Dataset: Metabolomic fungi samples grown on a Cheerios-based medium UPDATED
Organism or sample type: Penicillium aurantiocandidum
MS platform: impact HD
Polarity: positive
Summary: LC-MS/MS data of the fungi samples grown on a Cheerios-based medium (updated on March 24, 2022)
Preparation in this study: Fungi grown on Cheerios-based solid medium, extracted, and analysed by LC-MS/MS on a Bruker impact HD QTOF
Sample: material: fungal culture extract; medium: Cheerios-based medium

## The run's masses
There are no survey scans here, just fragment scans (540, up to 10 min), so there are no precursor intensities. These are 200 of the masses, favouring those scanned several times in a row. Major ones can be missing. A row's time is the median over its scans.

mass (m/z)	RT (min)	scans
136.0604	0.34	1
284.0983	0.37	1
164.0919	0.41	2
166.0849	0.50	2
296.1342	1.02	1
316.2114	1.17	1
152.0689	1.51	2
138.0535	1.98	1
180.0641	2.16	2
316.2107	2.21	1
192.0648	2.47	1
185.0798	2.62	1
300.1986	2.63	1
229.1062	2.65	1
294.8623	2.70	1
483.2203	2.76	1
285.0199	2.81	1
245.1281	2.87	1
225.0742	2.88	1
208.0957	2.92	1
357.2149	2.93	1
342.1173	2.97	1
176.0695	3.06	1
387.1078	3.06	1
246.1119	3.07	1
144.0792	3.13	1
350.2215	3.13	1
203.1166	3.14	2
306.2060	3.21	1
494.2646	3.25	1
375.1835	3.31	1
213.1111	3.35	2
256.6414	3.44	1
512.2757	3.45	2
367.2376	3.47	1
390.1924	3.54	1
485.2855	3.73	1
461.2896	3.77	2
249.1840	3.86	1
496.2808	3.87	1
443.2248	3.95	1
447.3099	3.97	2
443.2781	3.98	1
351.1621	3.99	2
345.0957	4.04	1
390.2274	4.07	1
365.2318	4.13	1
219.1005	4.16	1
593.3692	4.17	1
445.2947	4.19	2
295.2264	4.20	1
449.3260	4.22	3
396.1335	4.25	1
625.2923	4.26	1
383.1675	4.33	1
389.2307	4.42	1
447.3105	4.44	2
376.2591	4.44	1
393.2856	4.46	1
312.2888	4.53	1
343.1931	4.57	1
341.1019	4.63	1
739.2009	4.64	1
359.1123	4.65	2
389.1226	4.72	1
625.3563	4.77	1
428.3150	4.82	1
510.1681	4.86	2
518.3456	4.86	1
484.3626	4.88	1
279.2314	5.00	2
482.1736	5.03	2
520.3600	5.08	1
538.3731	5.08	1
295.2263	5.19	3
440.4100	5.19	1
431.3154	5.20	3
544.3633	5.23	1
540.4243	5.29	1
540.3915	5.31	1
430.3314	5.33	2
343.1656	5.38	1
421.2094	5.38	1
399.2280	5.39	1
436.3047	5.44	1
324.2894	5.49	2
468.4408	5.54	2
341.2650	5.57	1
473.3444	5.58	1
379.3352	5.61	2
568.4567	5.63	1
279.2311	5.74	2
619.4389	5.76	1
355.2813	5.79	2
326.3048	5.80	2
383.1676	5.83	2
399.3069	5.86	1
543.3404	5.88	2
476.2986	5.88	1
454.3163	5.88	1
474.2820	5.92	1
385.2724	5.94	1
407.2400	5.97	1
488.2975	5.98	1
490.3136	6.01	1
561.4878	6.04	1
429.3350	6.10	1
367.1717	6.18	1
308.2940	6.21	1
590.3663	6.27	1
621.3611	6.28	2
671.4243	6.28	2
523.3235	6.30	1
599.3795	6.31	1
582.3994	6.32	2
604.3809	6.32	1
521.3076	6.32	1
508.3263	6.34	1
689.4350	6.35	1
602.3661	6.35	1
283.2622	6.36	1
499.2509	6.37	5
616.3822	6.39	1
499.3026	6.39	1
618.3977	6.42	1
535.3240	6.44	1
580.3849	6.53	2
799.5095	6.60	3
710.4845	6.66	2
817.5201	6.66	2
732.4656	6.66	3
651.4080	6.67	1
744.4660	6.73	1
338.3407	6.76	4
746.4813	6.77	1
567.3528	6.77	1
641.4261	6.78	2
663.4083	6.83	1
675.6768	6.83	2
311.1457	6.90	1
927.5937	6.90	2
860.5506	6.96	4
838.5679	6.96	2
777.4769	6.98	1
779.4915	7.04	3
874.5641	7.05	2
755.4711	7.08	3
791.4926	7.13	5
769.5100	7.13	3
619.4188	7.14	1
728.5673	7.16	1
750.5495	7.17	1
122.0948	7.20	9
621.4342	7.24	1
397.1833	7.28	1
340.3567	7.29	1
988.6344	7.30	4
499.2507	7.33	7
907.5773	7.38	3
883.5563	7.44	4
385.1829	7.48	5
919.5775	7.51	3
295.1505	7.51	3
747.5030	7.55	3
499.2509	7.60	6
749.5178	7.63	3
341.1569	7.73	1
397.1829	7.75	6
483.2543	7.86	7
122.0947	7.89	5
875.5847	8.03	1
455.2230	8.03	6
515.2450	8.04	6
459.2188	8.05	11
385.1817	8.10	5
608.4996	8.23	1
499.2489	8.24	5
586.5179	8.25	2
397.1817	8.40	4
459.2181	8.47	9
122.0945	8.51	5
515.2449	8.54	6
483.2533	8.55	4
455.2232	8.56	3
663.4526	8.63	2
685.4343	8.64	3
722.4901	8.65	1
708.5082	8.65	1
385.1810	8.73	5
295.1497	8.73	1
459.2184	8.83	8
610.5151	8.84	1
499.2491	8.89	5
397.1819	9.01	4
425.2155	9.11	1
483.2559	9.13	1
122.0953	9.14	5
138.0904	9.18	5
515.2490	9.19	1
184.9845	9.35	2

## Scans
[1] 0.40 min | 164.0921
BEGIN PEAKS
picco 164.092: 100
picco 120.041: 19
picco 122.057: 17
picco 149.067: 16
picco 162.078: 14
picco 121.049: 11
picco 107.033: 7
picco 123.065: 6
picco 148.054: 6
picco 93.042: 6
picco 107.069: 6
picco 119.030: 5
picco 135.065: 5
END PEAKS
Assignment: C7H9N5, [M+H]+: 6-dimethylaminopurine or an isomer (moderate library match). CN(C)c1ncnc2nc[nH]c12. (Organoheterocyclic compounds / Imidazopyrimidines).
Peaks:
  120.041 C5H4N4+•
  121.049 C5H5N4+ (loss of C2H5N)
  122.057 C5H6N4+•
  149.067 C6H7N5+•
  164.092 precursor

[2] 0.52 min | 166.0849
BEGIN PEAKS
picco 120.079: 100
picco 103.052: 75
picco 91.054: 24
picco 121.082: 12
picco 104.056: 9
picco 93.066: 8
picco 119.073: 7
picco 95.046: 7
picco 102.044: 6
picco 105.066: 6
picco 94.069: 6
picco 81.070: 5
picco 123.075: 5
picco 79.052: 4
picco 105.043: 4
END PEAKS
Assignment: Putatively Phenylalanine (C9H11NO2, [M+H]+): NC(Cc1ccccc1)C(=O)O. (Organic acids and derivatives > Carboxylic acids and derivatives).
Peaks:
  91.054 C7H7+ benzyl/tropylium
  103.052 C8H7+ (loss of CH5NO2)
  120.079 C8H10N+ phenylalanine immonium

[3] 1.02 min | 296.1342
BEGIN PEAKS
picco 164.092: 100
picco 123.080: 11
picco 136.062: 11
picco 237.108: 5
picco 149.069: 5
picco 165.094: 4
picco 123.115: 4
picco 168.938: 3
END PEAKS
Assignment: Tentatively N6,N6-Dimethyladenosine, CN(C)c1ncnc2c1ncn2C1OC(CO)C(O)C1O or a related isomer (C12H17N5O4, [M+H]+). Confidence 0.63. Likely class: Purine nucleosides.
Peaks:
  136.062 C7H8N2O+•
  149.069 C8H9N2O+ (loss of C4H9N3O3)
  164.092 C7H10N5+ (loss of C5H8O4)

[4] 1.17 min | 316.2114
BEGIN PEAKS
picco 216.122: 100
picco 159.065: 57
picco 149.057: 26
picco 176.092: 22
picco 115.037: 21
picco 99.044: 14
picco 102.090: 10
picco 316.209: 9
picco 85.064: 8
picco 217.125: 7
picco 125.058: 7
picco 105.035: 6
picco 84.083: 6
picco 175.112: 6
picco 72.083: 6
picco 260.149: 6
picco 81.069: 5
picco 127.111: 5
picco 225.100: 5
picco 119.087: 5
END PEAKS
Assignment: Tentatively COC(=O)CCC(=O)OCCN1C(C)(C)CC(O)CC1(C)C or a related isomer (C16H29NO5, [M+H]+). A better scan would help confirm this. Confidence 0.52.
Candidates for C16H29NO5 [M+H]+, with the chance of each:
  COC(=O)CCC(=O)OCCN1C(C)(C)CC(O)CC1(C)C: 33%
  C=C(CC(=O)OC)OOCCN1C(C)(C)CC(O)CC1(C)C: 6%
  COC(=O)CCC(=O)OCCN1C(C)(C)CCC(O)C1(C)C: 4%
  none of these: 57%
Peaks:
  81.069 C6H9+
  85.064 C5H9O+
  99.044 C5H7O2+
  102.090 C5H12NO+
  115.037 C5H7O3+
  125.058 C7H9O2+ (loss of C9H21NO3)
  127.111 C8H15O+ (loss of C8H15NO4)
  216.122 C10H18NO4+ (loss of C6H12O)
  316.209 precursor

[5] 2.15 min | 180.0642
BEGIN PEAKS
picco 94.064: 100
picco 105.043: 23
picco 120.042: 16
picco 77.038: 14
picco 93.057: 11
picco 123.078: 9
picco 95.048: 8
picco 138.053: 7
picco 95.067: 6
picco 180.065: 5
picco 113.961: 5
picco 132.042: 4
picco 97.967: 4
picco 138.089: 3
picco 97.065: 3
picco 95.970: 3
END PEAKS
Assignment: C9H9NO3, [M+H]+: 4-Acetamidobenzoic acid or an isomer (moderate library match). CC(=O)Nc1ccc(C(=O)O)cc1. Class: Benzene and substituted derivatives.
Peaks:
  77.038 C6H5+ (loss of C3H5NO3)
  93.057 C6H7N+•
  94.064 C6H8N+ (loss of C3H2O3)
  120.042 C7H6NO+ (loss of C2H4O2)
  138.053 C7H8NO2+ (loss of C2H2O)
  180.065 precursor

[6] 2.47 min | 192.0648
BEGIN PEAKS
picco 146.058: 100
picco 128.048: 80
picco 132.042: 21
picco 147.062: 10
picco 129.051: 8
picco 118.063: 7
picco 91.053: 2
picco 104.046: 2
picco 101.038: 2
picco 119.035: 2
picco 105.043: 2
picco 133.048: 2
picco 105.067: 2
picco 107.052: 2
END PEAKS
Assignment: Level 2: (2-oxo-2,3-dihydro-1H-indol-3-yl)acetic acid | C10H9NO3 | [M+H]+ | O=C(O)CC1C(O)=Nc2ccccc21. (Organoheterocyclic compounds > Indoles and derivatives).
Peaks:
  91.053 C7H7+ benzyl/tropylium
  101.038 C8H5+ (loss of C2H5NO3)
  118.063 C8H8N+ (loss of C2H2O3)
  128.048 C9H6N+ (loss of CH2O2 + H2O)
  132.042 C8H6NO+ (piece *C1C(O)=Nc2ccccc21)
  146.058 C9H8NO+ (loss of CH2O2)

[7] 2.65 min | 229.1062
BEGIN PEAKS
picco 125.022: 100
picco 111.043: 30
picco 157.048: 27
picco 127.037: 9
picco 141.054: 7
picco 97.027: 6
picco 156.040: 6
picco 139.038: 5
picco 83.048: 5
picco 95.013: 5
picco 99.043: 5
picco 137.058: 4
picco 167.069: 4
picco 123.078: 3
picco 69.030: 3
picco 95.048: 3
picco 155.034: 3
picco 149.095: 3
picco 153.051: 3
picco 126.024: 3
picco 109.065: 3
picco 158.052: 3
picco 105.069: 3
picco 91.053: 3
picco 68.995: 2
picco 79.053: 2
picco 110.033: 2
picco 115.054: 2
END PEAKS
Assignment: [M+H]+ of C11H16O5. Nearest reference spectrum LL-P880gamma, CCCC(O)C(O)c1cc(OC)cc(=O)o1; the fit is partial, so an isomer is as likely. Compound class: Pyrans.
Peaks:
  95.048 C6H7O+ (loss of C5H10O4)
  97.027 C5H5O2+ (loss of C6H12O3)
  99.043 C5H7O2+ (loss of C6H10O3)
  111.043 C6H7O2+ (loss of C5H10O3)
  115.054 C9H7+
  125.022 C6H5O3+ (loss of C5H12O2)
  127.037 C6H7O3+ (loss of C5H10O2)
  137.058 C8H9O2+ (loss of C3H8O3)
  139.038 C7H7O3+ (loss of C4H10O2)
  141.054 C7H9O3+ (loss of C4H8O2)
  157.048 C7H9O4+ (loss of C4H8O)

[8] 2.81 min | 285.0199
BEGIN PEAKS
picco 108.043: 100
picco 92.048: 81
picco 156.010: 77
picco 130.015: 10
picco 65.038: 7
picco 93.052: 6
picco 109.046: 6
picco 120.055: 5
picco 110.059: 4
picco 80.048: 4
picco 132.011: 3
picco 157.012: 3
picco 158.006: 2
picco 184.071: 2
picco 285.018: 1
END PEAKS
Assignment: [M+H]+, C10H9ClN4O2S, Nc1ccc(S(=O)(=O)Nc2ccc(Cl)nn2)cc1, Sulfachloropyridazine [level 2]. Compound class: Benzenoids / Benzene and substituted derivatives.
Peaks:
  65.038 C5H5+
  80.048 C5H6N+
  92.048 C6H6N+ (piece *c1ccc(N)cc1)
  108.043 C6H6NO+ (loss of C4H4ClN3OS)
  110.059 C6H8NO+ (loss of C4H2ClN3OS)
  120.055 C6H6N3+ (loss of C4H4ClNO2S)
  130.015 C4H5ClN3+ (piece *Nc1ccc(Cl)nn1)
  156.010 C6H6NO2S+ (piece *S(=O)(=O)c1ccc(N)cc1)
  285.018 precursor

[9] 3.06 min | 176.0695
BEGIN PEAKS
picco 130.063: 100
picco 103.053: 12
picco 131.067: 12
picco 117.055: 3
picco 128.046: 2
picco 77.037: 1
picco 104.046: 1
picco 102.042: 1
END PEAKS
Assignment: Likely Indole-3-acetic acid, O=C(O)Cc1c[nH]c2ccccc12 (C10H9NO2, [M+H]+). Confidence 0.71. Likely class: Indoles and derivatives.
Candidates for C10H9NO2 [M+H]+, with the chance of each:
  Indole-3-acetic acid, O=C(O)Cc1c[nH]c2ccccc12: 71%
  none of these: 29%
Peaks:
  103.053 C8H7+ (loss of C2H3NO2)
  130.063 C9H8N+ indolylmethyl (quinolinium)

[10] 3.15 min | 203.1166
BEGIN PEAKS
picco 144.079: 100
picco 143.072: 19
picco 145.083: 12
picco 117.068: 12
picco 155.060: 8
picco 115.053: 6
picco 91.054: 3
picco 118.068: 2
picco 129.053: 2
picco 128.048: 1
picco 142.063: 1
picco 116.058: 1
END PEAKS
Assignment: [M+H]+ of N-Acetyltryptamine (C12H14N2O); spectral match. CC(=O)NCCc1c[nH]c2ccccc12. Compound class: Indoles and derivatives.
Peaks:
  91.054 C7H7+ (loss of C5H8N2O)
  115.053 C9H7+ (loss of C3H8N2O)
  117.068 C9H9+ (loss of C3H6N2O)
  128.048 C9H6N+ (loss of C3H9NO)
  142.063 C10H8N+ (loss of C2H7NO)
  143.072 C10H9N+•
  144.079 C10H10N+ (piece *CCc1c[nH]c2ccccc12)
  155.060 C10H7N2+

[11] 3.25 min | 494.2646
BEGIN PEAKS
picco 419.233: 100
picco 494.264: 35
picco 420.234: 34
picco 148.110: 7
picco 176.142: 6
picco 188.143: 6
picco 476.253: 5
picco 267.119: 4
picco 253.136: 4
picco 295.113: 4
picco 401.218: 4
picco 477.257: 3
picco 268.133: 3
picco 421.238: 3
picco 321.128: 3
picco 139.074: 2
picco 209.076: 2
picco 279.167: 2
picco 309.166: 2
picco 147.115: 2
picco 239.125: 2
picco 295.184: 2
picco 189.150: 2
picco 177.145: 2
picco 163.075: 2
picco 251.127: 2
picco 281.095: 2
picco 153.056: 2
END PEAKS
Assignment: [M+H]+ of C28H35N3O5; best candidate, uncertain: Paraherquamide, CN1C(=O)C23CC4C1(CN2CCC3(C)O)CC1(C(O)=Nc2c1ccc1c2OC=CC(C)(C)O1)C4(C)C.

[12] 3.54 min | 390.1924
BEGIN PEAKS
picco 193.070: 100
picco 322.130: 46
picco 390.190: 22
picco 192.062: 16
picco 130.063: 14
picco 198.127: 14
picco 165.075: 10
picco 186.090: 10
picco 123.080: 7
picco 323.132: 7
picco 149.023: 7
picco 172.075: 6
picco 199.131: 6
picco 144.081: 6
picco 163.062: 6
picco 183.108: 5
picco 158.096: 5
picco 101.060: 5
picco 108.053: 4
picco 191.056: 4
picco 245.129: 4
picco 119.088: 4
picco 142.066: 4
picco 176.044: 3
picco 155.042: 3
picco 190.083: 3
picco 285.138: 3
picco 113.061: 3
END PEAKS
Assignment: [M+H]+ of C22H23N5O2. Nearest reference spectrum Roquefortine C, C=CC(C)(C)C12CC3C(O)=NC(=Cc4cnc[nH]4)C(=O)N3C1Nc1ccccc12; the fit is partial, so an isomer is as likely. The spectrum does not separate it from C=CC(C)(C)C12Cc3c(O)nc(Cc4c[nH]cn4)c(=O)n3C1Nc1ccccc12. (Organoheterocyclic compounds / Indoles and derivatives).
Peaks:
  130.063 C9H8N+
  165.075 C7H9N4O+
  191.056 C8H7N4O2+ (loss of C14H17N)
  192.062 C8H8N4O2+•
  193.070 C8H9N4O2+ (loss of C14H15N)
  198.127 C14H16N+ (loss of C8H8N4O2)
  390.190 precursor

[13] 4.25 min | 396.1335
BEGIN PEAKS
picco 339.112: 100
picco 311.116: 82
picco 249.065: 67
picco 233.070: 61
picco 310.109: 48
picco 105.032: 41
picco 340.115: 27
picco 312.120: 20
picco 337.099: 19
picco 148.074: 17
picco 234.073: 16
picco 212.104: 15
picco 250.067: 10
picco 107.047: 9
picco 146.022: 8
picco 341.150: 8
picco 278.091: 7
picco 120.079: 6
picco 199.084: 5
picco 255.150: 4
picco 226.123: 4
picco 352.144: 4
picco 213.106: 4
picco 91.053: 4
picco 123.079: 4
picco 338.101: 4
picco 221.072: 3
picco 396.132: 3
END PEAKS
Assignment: Neutral formula C24H17N3O3 ([M+H]+); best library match 6'-methyl-3-phenylspiro[oxirane-2,7'-quinazolino[3,2-a][1,4]benzodiazepine]-5',13'-dione, SMILES c1ccc2nc3n(c(=O)c2c1)-c1ccccc1C(=O)N(C)C31OC1c1ccccc1. (Organoheterocyclic compounds / Pyrimidodiazepines).
Peaks:
  91.053 C7H7+ benzyl/tropylium
  105.032 C7H5O+ benzoyl
  120.079 C8H10N+
  148.074 C9H10NO+
  311.116 C21H15N2O+ (loss of C3H3NO2)
  396.132 precursor

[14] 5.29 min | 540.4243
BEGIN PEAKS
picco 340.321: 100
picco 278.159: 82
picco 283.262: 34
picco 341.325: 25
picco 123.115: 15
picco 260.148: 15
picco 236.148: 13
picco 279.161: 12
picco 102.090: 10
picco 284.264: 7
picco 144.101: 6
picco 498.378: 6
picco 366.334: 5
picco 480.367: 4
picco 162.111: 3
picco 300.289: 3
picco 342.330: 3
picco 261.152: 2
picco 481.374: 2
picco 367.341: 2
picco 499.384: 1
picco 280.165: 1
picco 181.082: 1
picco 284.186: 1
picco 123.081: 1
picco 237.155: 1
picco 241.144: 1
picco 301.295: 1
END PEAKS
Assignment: LDGTS 21:2, C31H57NO6, [M+H]+; lyso-DGTS or lyso-DGTA betaine lipid by its class-specific fragments. The chain is known only by its carbons and double bonds.
Peaks:
  102.090 C5H12NO+
  123.115 C9H15+
  144.101 C7H14NO2+
  236.148 C10H22NO5+
  260.148 C12H22NO5+
  366.334 C23H44NO2+ (loss of C8H14O4)

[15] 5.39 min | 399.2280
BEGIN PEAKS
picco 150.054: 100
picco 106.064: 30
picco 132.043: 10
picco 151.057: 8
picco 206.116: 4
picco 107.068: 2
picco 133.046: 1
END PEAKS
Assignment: Tentatively CCCCOC(=O)Nc1ccc(Cc2ccc(NC(=O)OCCCC)cc2)cc1 or a related isomer (C23H30N2O4, [M+H]+). Confidence 0.50. Likely class: Benzene and substituted derivatives.
Candidates for C23H30N2O4 [M+H]+, with the chance of each:
  CCCCOC(=O)Nc1ccc(Cc2ccc(NC(=O)OCCCC)cc2)cc1: 20%
  CC(C)COC(=O)Nc1ccc(Cc2ccc(NC(=O)OCC(C)C)cc2)cc1: 19%
  none of these: 61%
Peaks:
  106.064 C7H8N+
  132.043 C8H6NO+
  150.054 C8H8NO2+

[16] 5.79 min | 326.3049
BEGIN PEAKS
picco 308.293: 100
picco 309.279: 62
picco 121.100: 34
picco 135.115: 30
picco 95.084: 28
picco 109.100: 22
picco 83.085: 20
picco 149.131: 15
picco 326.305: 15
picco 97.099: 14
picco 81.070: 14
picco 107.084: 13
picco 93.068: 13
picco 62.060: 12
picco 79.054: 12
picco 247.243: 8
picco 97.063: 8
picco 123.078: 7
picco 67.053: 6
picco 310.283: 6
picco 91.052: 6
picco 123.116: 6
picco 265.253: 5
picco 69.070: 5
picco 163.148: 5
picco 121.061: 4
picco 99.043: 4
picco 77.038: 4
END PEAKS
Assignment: A weak lead: NAE 18:1, C20H39NO2, [M+H]+. Confidence 0.51.
Peaks:
  62.060 C2H8NO+
  67.053 C5H7+
  69.070 C5H9+
  77.038 C6H5+
  79.054 C6H7+
  81.070 C6H9+
  83.085 C6H11+
  91.052 C7H7+
  95.084 C7H11+
  97.099 C7H13+
  99.043 C5H7O2+
  107.084 C8H11+
  109.100 C8H13+
  121.100 C9H13+
  123.116 C9H15+
  135.115 C10H15+
  149.131 C11H17+
  308.293 C20H38NO+ (loss of H2O)
  326.305 precursor

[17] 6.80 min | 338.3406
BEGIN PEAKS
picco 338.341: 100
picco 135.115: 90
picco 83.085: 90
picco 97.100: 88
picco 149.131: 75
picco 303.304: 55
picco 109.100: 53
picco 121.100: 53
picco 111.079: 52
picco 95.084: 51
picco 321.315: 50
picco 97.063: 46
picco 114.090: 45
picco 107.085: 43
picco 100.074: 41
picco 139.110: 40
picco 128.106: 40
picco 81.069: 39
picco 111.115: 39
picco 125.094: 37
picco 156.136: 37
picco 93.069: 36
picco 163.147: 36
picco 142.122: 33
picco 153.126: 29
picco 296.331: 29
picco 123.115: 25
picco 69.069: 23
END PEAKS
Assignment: [M+H]+ of FA 22:1 amide, C22H43NO; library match, given at the level the spectrum supports. Class: fatty acid amide.
Peaks:
  69.069 C5H9+
  81.069 C6H9+
  83.085 C6H11+
  93.069 C7H9+
  95.084 C7H11+
  97.063 C6H9O+
  97.100 C7H13+
  100.074 C5H10NO+
  107.085 C8H11+
  109.100 C8H13+
  111.079 C7H11O+
  111.115 C8H15+
  114.090 C6H12NO+
  121.100 C9H13+
  123.115 C9H15+
  125.094 C8H13O+
  128.106 C7H14NO+
  135.115 C10H15+
  139.110 C9H15O+ (loss of C13H29N)
  142.122 C8H16NO+ (loss of C14H28)
  149.131 C11H17+
  153.126 C10H17O+ (loss of C12H27N)
  156.136 C9H18NO+ (loss of C13H26)
  163.147 C12H19+
  338.341 precursor

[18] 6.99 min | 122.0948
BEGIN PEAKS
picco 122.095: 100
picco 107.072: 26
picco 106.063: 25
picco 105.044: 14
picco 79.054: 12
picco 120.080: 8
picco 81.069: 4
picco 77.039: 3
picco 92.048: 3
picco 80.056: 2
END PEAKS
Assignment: Likely formula C8H11N ([M+H]+, ion C8H12N+). Confidence 0.89.
Candidates for C8H11N [M+H]+, with the chance of each:
  2,4,6-Trimethylpyridine, Cc1cc(C)nc(C)c1: 21%
  3,5-Xylidine, Cc1cc(C)cc(N)c1: 4%
  2,3-Xylidine, Cc1cccc(N)c1C: 3%
  2,4-Dimethylaniline, Cc1ccc(N)c(C)c1: 3%
  none of these: 69%
Peaks:
  77.039 C6H5+ (loss of C2H7N)
  79.054 C6H7+ (loss of C2H5N)
  81.069 C6H9+ (loss of C2H3N)
  92.048 C6H6N+ (loss of C2H6)
  106.063 C7H8N+ (loss of CH4)
  107.072 C7H9N+•
  122.095 precursor

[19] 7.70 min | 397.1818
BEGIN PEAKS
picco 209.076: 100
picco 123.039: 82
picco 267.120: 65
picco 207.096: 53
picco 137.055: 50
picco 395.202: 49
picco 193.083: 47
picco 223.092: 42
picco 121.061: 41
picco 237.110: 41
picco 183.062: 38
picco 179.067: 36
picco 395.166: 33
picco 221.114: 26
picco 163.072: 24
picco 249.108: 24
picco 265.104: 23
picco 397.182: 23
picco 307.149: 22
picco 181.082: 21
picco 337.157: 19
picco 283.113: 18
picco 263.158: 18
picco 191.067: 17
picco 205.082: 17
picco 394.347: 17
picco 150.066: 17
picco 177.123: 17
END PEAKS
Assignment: Likely formula C18H30O8 ([M+Na]+, ion C18H30NaO8+). A better scan would help confirm this. Confidence 0.84.
Peaks:
  121.061 C6H10NaO+
  150.066 C9H10O2+•
  163.072 C8H12NaO2+
  177.123 C10H18NaO+
  179.067 C8H12NaO3+
  181.082 C8H14NaO3+
  183.062 C9H11O4+
  191.067 C9H12NaO3+
  193.083 C11H13O3+
  205.082 C10H14NaO3+ (loss of C8H16O5)
  221.114 C13H17O3+
  223.092 C10H16NaO4+ (loss of C8H14O4)
  237.110 C13H17O4+
  249.108 C12H18NaO4+ (loss of C6H12O4)
  263.158 C14H24NaO3+ (loss of C4H6O5)
  267.120 C14H19O5+
  337.157 C16H26NaO6+ (loss of C2H4O2)
  397.182 precursor

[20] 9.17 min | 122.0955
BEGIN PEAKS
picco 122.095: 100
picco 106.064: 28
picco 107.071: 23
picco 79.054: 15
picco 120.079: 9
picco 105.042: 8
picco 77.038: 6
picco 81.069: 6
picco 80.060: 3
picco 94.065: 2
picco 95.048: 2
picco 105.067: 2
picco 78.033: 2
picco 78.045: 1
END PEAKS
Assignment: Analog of 3,5-Dimethylpyridine (Cc1cncc(C)c1); mass difference +14.0157, +CH2. That gives C8H11N ([M+H]+). Suggests one more CH2 (methylated form or homolog). The scaffold is a hypothesis.
Peaks:
  77.038 C6H5+ (loss of C2H7N)
  78.033 C5H4N+ (loss of C3H8)
  79.054 C6H7+ (loss of C2H5N)
  81.069 C6H9+ (loss of C2H3N)
  94.065 C6H8N+ (loss of C2H4)
  106.064 C7H8N+ (loss of CH4)
  107.071 C7H9N+•
  122.095 precursor

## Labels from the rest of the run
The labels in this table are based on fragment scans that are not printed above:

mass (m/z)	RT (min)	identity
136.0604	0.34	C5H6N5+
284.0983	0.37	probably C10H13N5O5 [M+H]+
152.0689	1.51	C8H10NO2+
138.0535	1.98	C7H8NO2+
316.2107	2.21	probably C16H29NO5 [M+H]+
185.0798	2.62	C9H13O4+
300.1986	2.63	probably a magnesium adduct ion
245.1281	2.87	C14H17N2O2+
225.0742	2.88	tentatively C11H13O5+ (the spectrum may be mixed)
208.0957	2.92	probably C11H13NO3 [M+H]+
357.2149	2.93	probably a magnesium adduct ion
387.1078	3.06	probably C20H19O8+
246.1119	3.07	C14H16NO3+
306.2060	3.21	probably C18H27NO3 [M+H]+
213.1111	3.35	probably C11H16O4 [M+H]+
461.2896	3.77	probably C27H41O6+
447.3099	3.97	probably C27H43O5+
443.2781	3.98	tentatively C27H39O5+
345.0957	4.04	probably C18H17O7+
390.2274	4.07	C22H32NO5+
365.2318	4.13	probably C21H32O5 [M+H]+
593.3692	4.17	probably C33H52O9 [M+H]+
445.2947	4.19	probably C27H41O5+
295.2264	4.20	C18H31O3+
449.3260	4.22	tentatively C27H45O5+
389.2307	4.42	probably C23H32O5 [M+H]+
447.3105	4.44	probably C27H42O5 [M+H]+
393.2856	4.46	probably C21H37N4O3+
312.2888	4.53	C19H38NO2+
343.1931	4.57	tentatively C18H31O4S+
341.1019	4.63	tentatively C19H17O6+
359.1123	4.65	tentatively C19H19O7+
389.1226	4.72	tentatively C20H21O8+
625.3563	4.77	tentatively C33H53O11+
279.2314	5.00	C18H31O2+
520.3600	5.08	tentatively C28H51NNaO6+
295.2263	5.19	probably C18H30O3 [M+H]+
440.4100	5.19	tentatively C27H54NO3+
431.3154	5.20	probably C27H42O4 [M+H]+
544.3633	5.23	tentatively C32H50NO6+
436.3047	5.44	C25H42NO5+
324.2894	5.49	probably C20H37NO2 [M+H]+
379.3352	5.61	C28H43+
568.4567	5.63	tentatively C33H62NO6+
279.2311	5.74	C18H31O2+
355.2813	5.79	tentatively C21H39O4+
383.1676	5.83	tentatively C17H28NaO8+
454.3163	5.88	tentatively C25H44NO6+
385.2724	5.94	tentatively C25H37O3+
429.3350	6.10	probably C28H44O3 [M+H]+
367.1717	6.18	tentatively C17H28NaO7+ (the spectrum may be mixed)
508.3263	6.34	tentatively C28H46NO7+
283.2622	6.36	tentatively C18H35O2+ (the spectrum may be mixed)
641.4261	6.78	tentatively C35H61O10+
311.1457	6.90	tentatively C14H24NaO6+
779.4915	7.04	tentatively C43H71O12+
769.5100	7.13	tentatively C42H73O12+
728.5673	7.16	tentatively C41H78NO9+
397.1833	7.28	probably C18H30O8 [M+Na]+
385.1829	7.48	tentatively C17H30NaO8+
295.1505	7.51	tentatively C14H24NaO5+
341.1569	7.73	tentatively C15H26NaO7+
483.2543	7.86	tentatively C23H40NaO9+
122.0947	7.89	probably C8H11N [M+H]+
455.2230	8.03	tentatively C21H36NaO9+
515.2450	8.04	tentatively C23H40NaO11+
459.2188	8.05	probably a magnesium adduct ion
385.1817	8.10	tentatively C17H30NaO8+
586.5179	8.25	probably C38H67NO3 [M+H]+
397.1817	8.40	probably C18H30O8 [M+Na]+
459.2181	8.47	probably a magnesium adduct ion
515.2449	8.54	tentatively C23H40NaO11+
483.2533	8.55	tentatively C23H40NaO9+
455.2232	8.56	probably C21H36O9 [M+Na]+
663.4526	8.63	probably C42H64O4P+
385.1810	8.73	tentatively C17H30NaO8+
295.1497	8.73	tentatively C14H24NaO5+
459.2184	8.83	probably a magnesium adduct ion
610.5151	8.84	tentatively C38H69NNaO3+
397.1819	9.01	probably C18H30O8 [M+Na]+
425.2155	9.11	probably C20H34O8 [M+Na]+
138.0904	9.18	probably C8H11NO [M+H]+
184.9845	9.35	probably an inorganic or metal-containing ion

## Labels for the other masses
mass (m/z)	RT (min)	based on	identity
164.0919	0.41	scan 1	tentatively 6-dimethylaminopurine or an isomer, C7H9N5 [M+H]+
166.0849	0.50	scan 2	putatively Phenylalanine, C9H11NO2 [M+H]+
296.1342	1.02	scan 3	tentatively N6,N6-Dimethyladenosine or an isomer, C12H17N5O4 [M+H]+
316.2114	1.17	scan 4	tentatively COC(=O)CCC(=O)OCCN1C(C)(C)CC(O)CC1(C)C or an isomer, C16H29NO5 [M+H]+, usually a lab contaminant
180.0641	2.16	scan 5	tentatively 4-Acetamidobenzoic acid or an isomer, C9H9NO3 [M+H]+
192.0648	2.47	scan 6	putatively (2-oxo-2,3-dihydro-1H-indol-3-yl)acetic acid, C10H9NO3 [M+H]+
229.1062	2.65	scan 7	tentatively LL-P880gamma or an isomer, C11H16O5 [M+H]+
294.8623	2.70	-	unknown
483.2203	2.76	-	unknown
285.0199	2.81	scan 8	putatively Sulfachloropyridazine, C10H9ClN4O2S [M+H]+, often an added standard
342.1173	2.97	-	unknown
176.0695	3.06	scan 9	likely Indole-3-acetic acid, C10H9NO2 [M+H]+
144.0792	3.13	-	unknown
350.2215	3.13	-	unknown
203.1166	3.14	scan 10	putatively N-Acetyltryptamine, C12H14N2O [M+H]+
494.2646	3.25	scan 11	tentatively Paraherquamide, C28H35N3O5 [M+H]+
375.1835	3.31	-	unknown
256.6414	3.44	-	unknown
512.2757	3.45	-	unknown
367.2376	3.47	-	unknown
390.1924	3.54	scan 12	tentatively Roquefortine C or an isomer, C22H23N5O2 [M+H]+
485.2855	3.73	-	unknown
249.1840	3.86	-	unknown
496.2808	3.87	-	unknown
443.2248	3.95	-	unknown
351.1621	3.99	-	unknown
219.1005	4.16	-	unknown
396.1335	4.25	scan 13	putatively 6'-methyl-3-phenylspiro[oxirane-2,7'-quinazolino[3,2-a][1,4]benzodiazepine]-5',13'-dione, C24H17N3O3 [M+H]+
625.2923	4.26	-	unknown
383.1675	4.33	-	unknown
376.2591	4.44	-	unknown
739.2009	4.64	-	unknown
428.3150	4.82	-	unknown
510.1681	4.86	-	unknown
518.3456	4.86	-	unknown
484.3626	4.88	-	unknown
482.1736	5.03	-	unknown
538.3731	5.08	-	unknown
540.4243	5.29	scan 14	LDGTS 21:2, C31H57NO6 [M+H]+
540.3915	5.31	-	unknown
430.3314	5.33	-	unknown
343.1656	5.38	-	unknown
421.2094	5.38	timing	probably [M+Na]+ of the molecule that gives 399.2280 (tentatively CCCCOC(=O)Nc1ccc(Cc2ccc(NC(=O)OCCCC)cc2)cc1 or an isomer), usually a lab contaminant
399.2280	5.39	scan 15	tentatively CCCCOC(=O)Nc1ccc(Cc2ccc(NC(=O)OCCCC)cc2)cc1 or an isomer, C23H30N2O4 [M+H]+, usually a lab contaminant
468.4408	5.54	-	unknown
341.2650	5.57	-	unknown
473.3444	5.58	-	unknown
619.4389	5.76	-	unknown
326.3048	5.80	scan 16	tentatively NAE 18:1, C20H39NO2 [M+H]+
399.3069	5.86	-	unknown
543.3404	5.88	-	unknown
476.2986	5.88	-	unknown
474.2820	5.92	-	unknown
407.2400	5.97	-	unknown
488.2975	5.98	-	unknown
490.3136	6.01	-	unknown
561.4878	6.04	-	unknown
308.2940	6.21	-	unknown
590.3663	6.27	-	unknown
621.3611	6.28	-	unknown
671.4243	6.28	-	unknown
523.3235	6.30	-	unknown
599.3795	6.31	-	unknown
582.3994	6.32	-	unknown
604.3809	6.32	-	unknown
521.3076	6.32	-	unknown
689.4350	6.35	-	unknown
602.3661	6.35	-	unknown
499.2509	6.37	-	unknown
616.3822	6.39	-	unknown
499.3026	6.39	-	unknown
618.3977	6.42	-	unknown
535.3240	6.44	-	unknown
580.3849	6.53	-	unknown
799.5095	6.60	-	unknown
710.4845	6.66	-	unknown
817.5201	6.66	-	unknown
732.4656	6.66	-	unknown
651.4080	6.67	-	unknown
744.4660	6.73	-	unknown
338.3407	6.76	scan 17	putatively FA 22:1 amide, C22H43NO [M+H]+, usually a lab contaminant
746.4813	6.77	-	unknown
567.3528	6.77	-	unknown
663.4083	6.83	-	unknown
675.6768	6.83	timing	probably [2M+H]+ of the molecule that gives 338.3407 (putatively FA 22:1 amide), usually a lab contaminant
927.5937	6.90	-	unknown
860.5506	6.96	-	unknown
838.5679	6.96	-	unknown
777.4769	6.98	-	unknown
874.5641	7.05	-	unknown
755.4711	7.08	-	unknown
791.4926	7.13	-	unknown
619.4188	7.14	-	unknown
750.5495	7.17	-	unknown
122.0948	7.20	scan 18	probably C8H11N [M+H]+
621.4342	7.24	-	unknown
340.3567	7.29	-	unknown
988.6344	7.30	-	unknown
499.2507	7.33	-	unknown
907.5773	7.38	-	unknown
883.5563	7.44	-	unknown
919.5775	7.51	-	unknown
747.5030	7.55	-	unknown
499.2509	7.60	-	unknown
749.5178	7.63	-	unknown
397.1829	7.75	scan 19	probably C18H30O8 [M+Na]+
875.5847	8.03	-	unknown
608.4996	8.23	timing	probably [M+Na]+ of the molecule that gives 586.5179 (C38H67NO3)
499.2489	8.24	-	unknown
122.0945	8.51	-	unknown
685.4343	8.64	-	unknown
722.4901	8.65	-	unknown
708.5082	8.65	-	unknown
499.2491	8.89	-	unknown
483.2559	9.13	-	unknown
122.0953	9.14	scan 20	probably C8H11N [M+H]+
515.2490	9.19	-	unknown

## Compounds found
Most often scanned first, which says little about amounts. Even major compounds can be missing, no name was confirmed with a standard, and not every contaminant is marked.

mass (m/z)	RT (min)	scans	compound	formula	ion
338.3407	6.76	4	putatively FA 22:1 amide, usually a lab contaminant	C22H43NO	[M+H]+
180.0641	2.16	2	tentatively 4-Acetamidobenzoic acid or an isomer	C9H9NO3	[M+H]+
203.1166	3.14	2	putatively N-Acetyltryptamine	C12H14N2O	[M+H]+
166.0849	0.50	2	putatively Phenylalanine	C9H11NO2	[M+H]+
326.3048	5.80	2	tentatively NAE 18:1	C20H39NO2	[M+H]+
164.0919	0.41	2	tentatively 6-dimethylaminopurine or an isomer	C7H9N5	[M+H]+
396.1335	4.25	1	putatively 6'-methyl-3-phenylspiro[oxirane-2,7'-quinazolino[3,2-a][1,4]benzodiazepine]-5',13'-dione	C24H17N3O3	[M+H]+
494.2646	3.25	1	tentatively Paraherquamide	C28H35N3O5	[M+H]+
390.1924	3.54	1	tentatively Roquefortine C or an isomer	C22H23N5O2	[M+H]+
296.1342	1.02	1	tentatively N6,N6-Dimethyladenosine or an isomer	C12H17N5O4	[M+H]+
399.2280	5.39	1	tentatively CCCCOC(=O)Nc1ccc(Cc2ccc(NC(=O)OCCCC)cc2)cc1 or an isomer, usually a lab contaminant	C23H30N2O4	[M+H]+
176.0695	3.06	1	likely Indole-3-acetic acid	C10H9NO2	[M+H]+
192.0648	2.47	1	putatively (2-oxo-2,3-dihydro-1H-indol-3-yl)acetic acid	C10H9NO3	[M+H]+
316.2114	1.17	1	tentatively COC(=O)CCC(=O)OCCN1C(C)(C)CC(O)CC1(C)C or an isomer, usually a lab contaminant	C16H29NO5	[M+H]+
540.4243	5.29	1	LDGTS 21:2	C31H57NO6	[M+H]+
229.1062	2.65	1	tentatively LL-P880gamma or an isomer	C11H16O5	[M+H]+
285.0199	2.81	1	putatively Sulfachloropyridazine, often an added standard	C10H9ClN4O2S	[M+H]+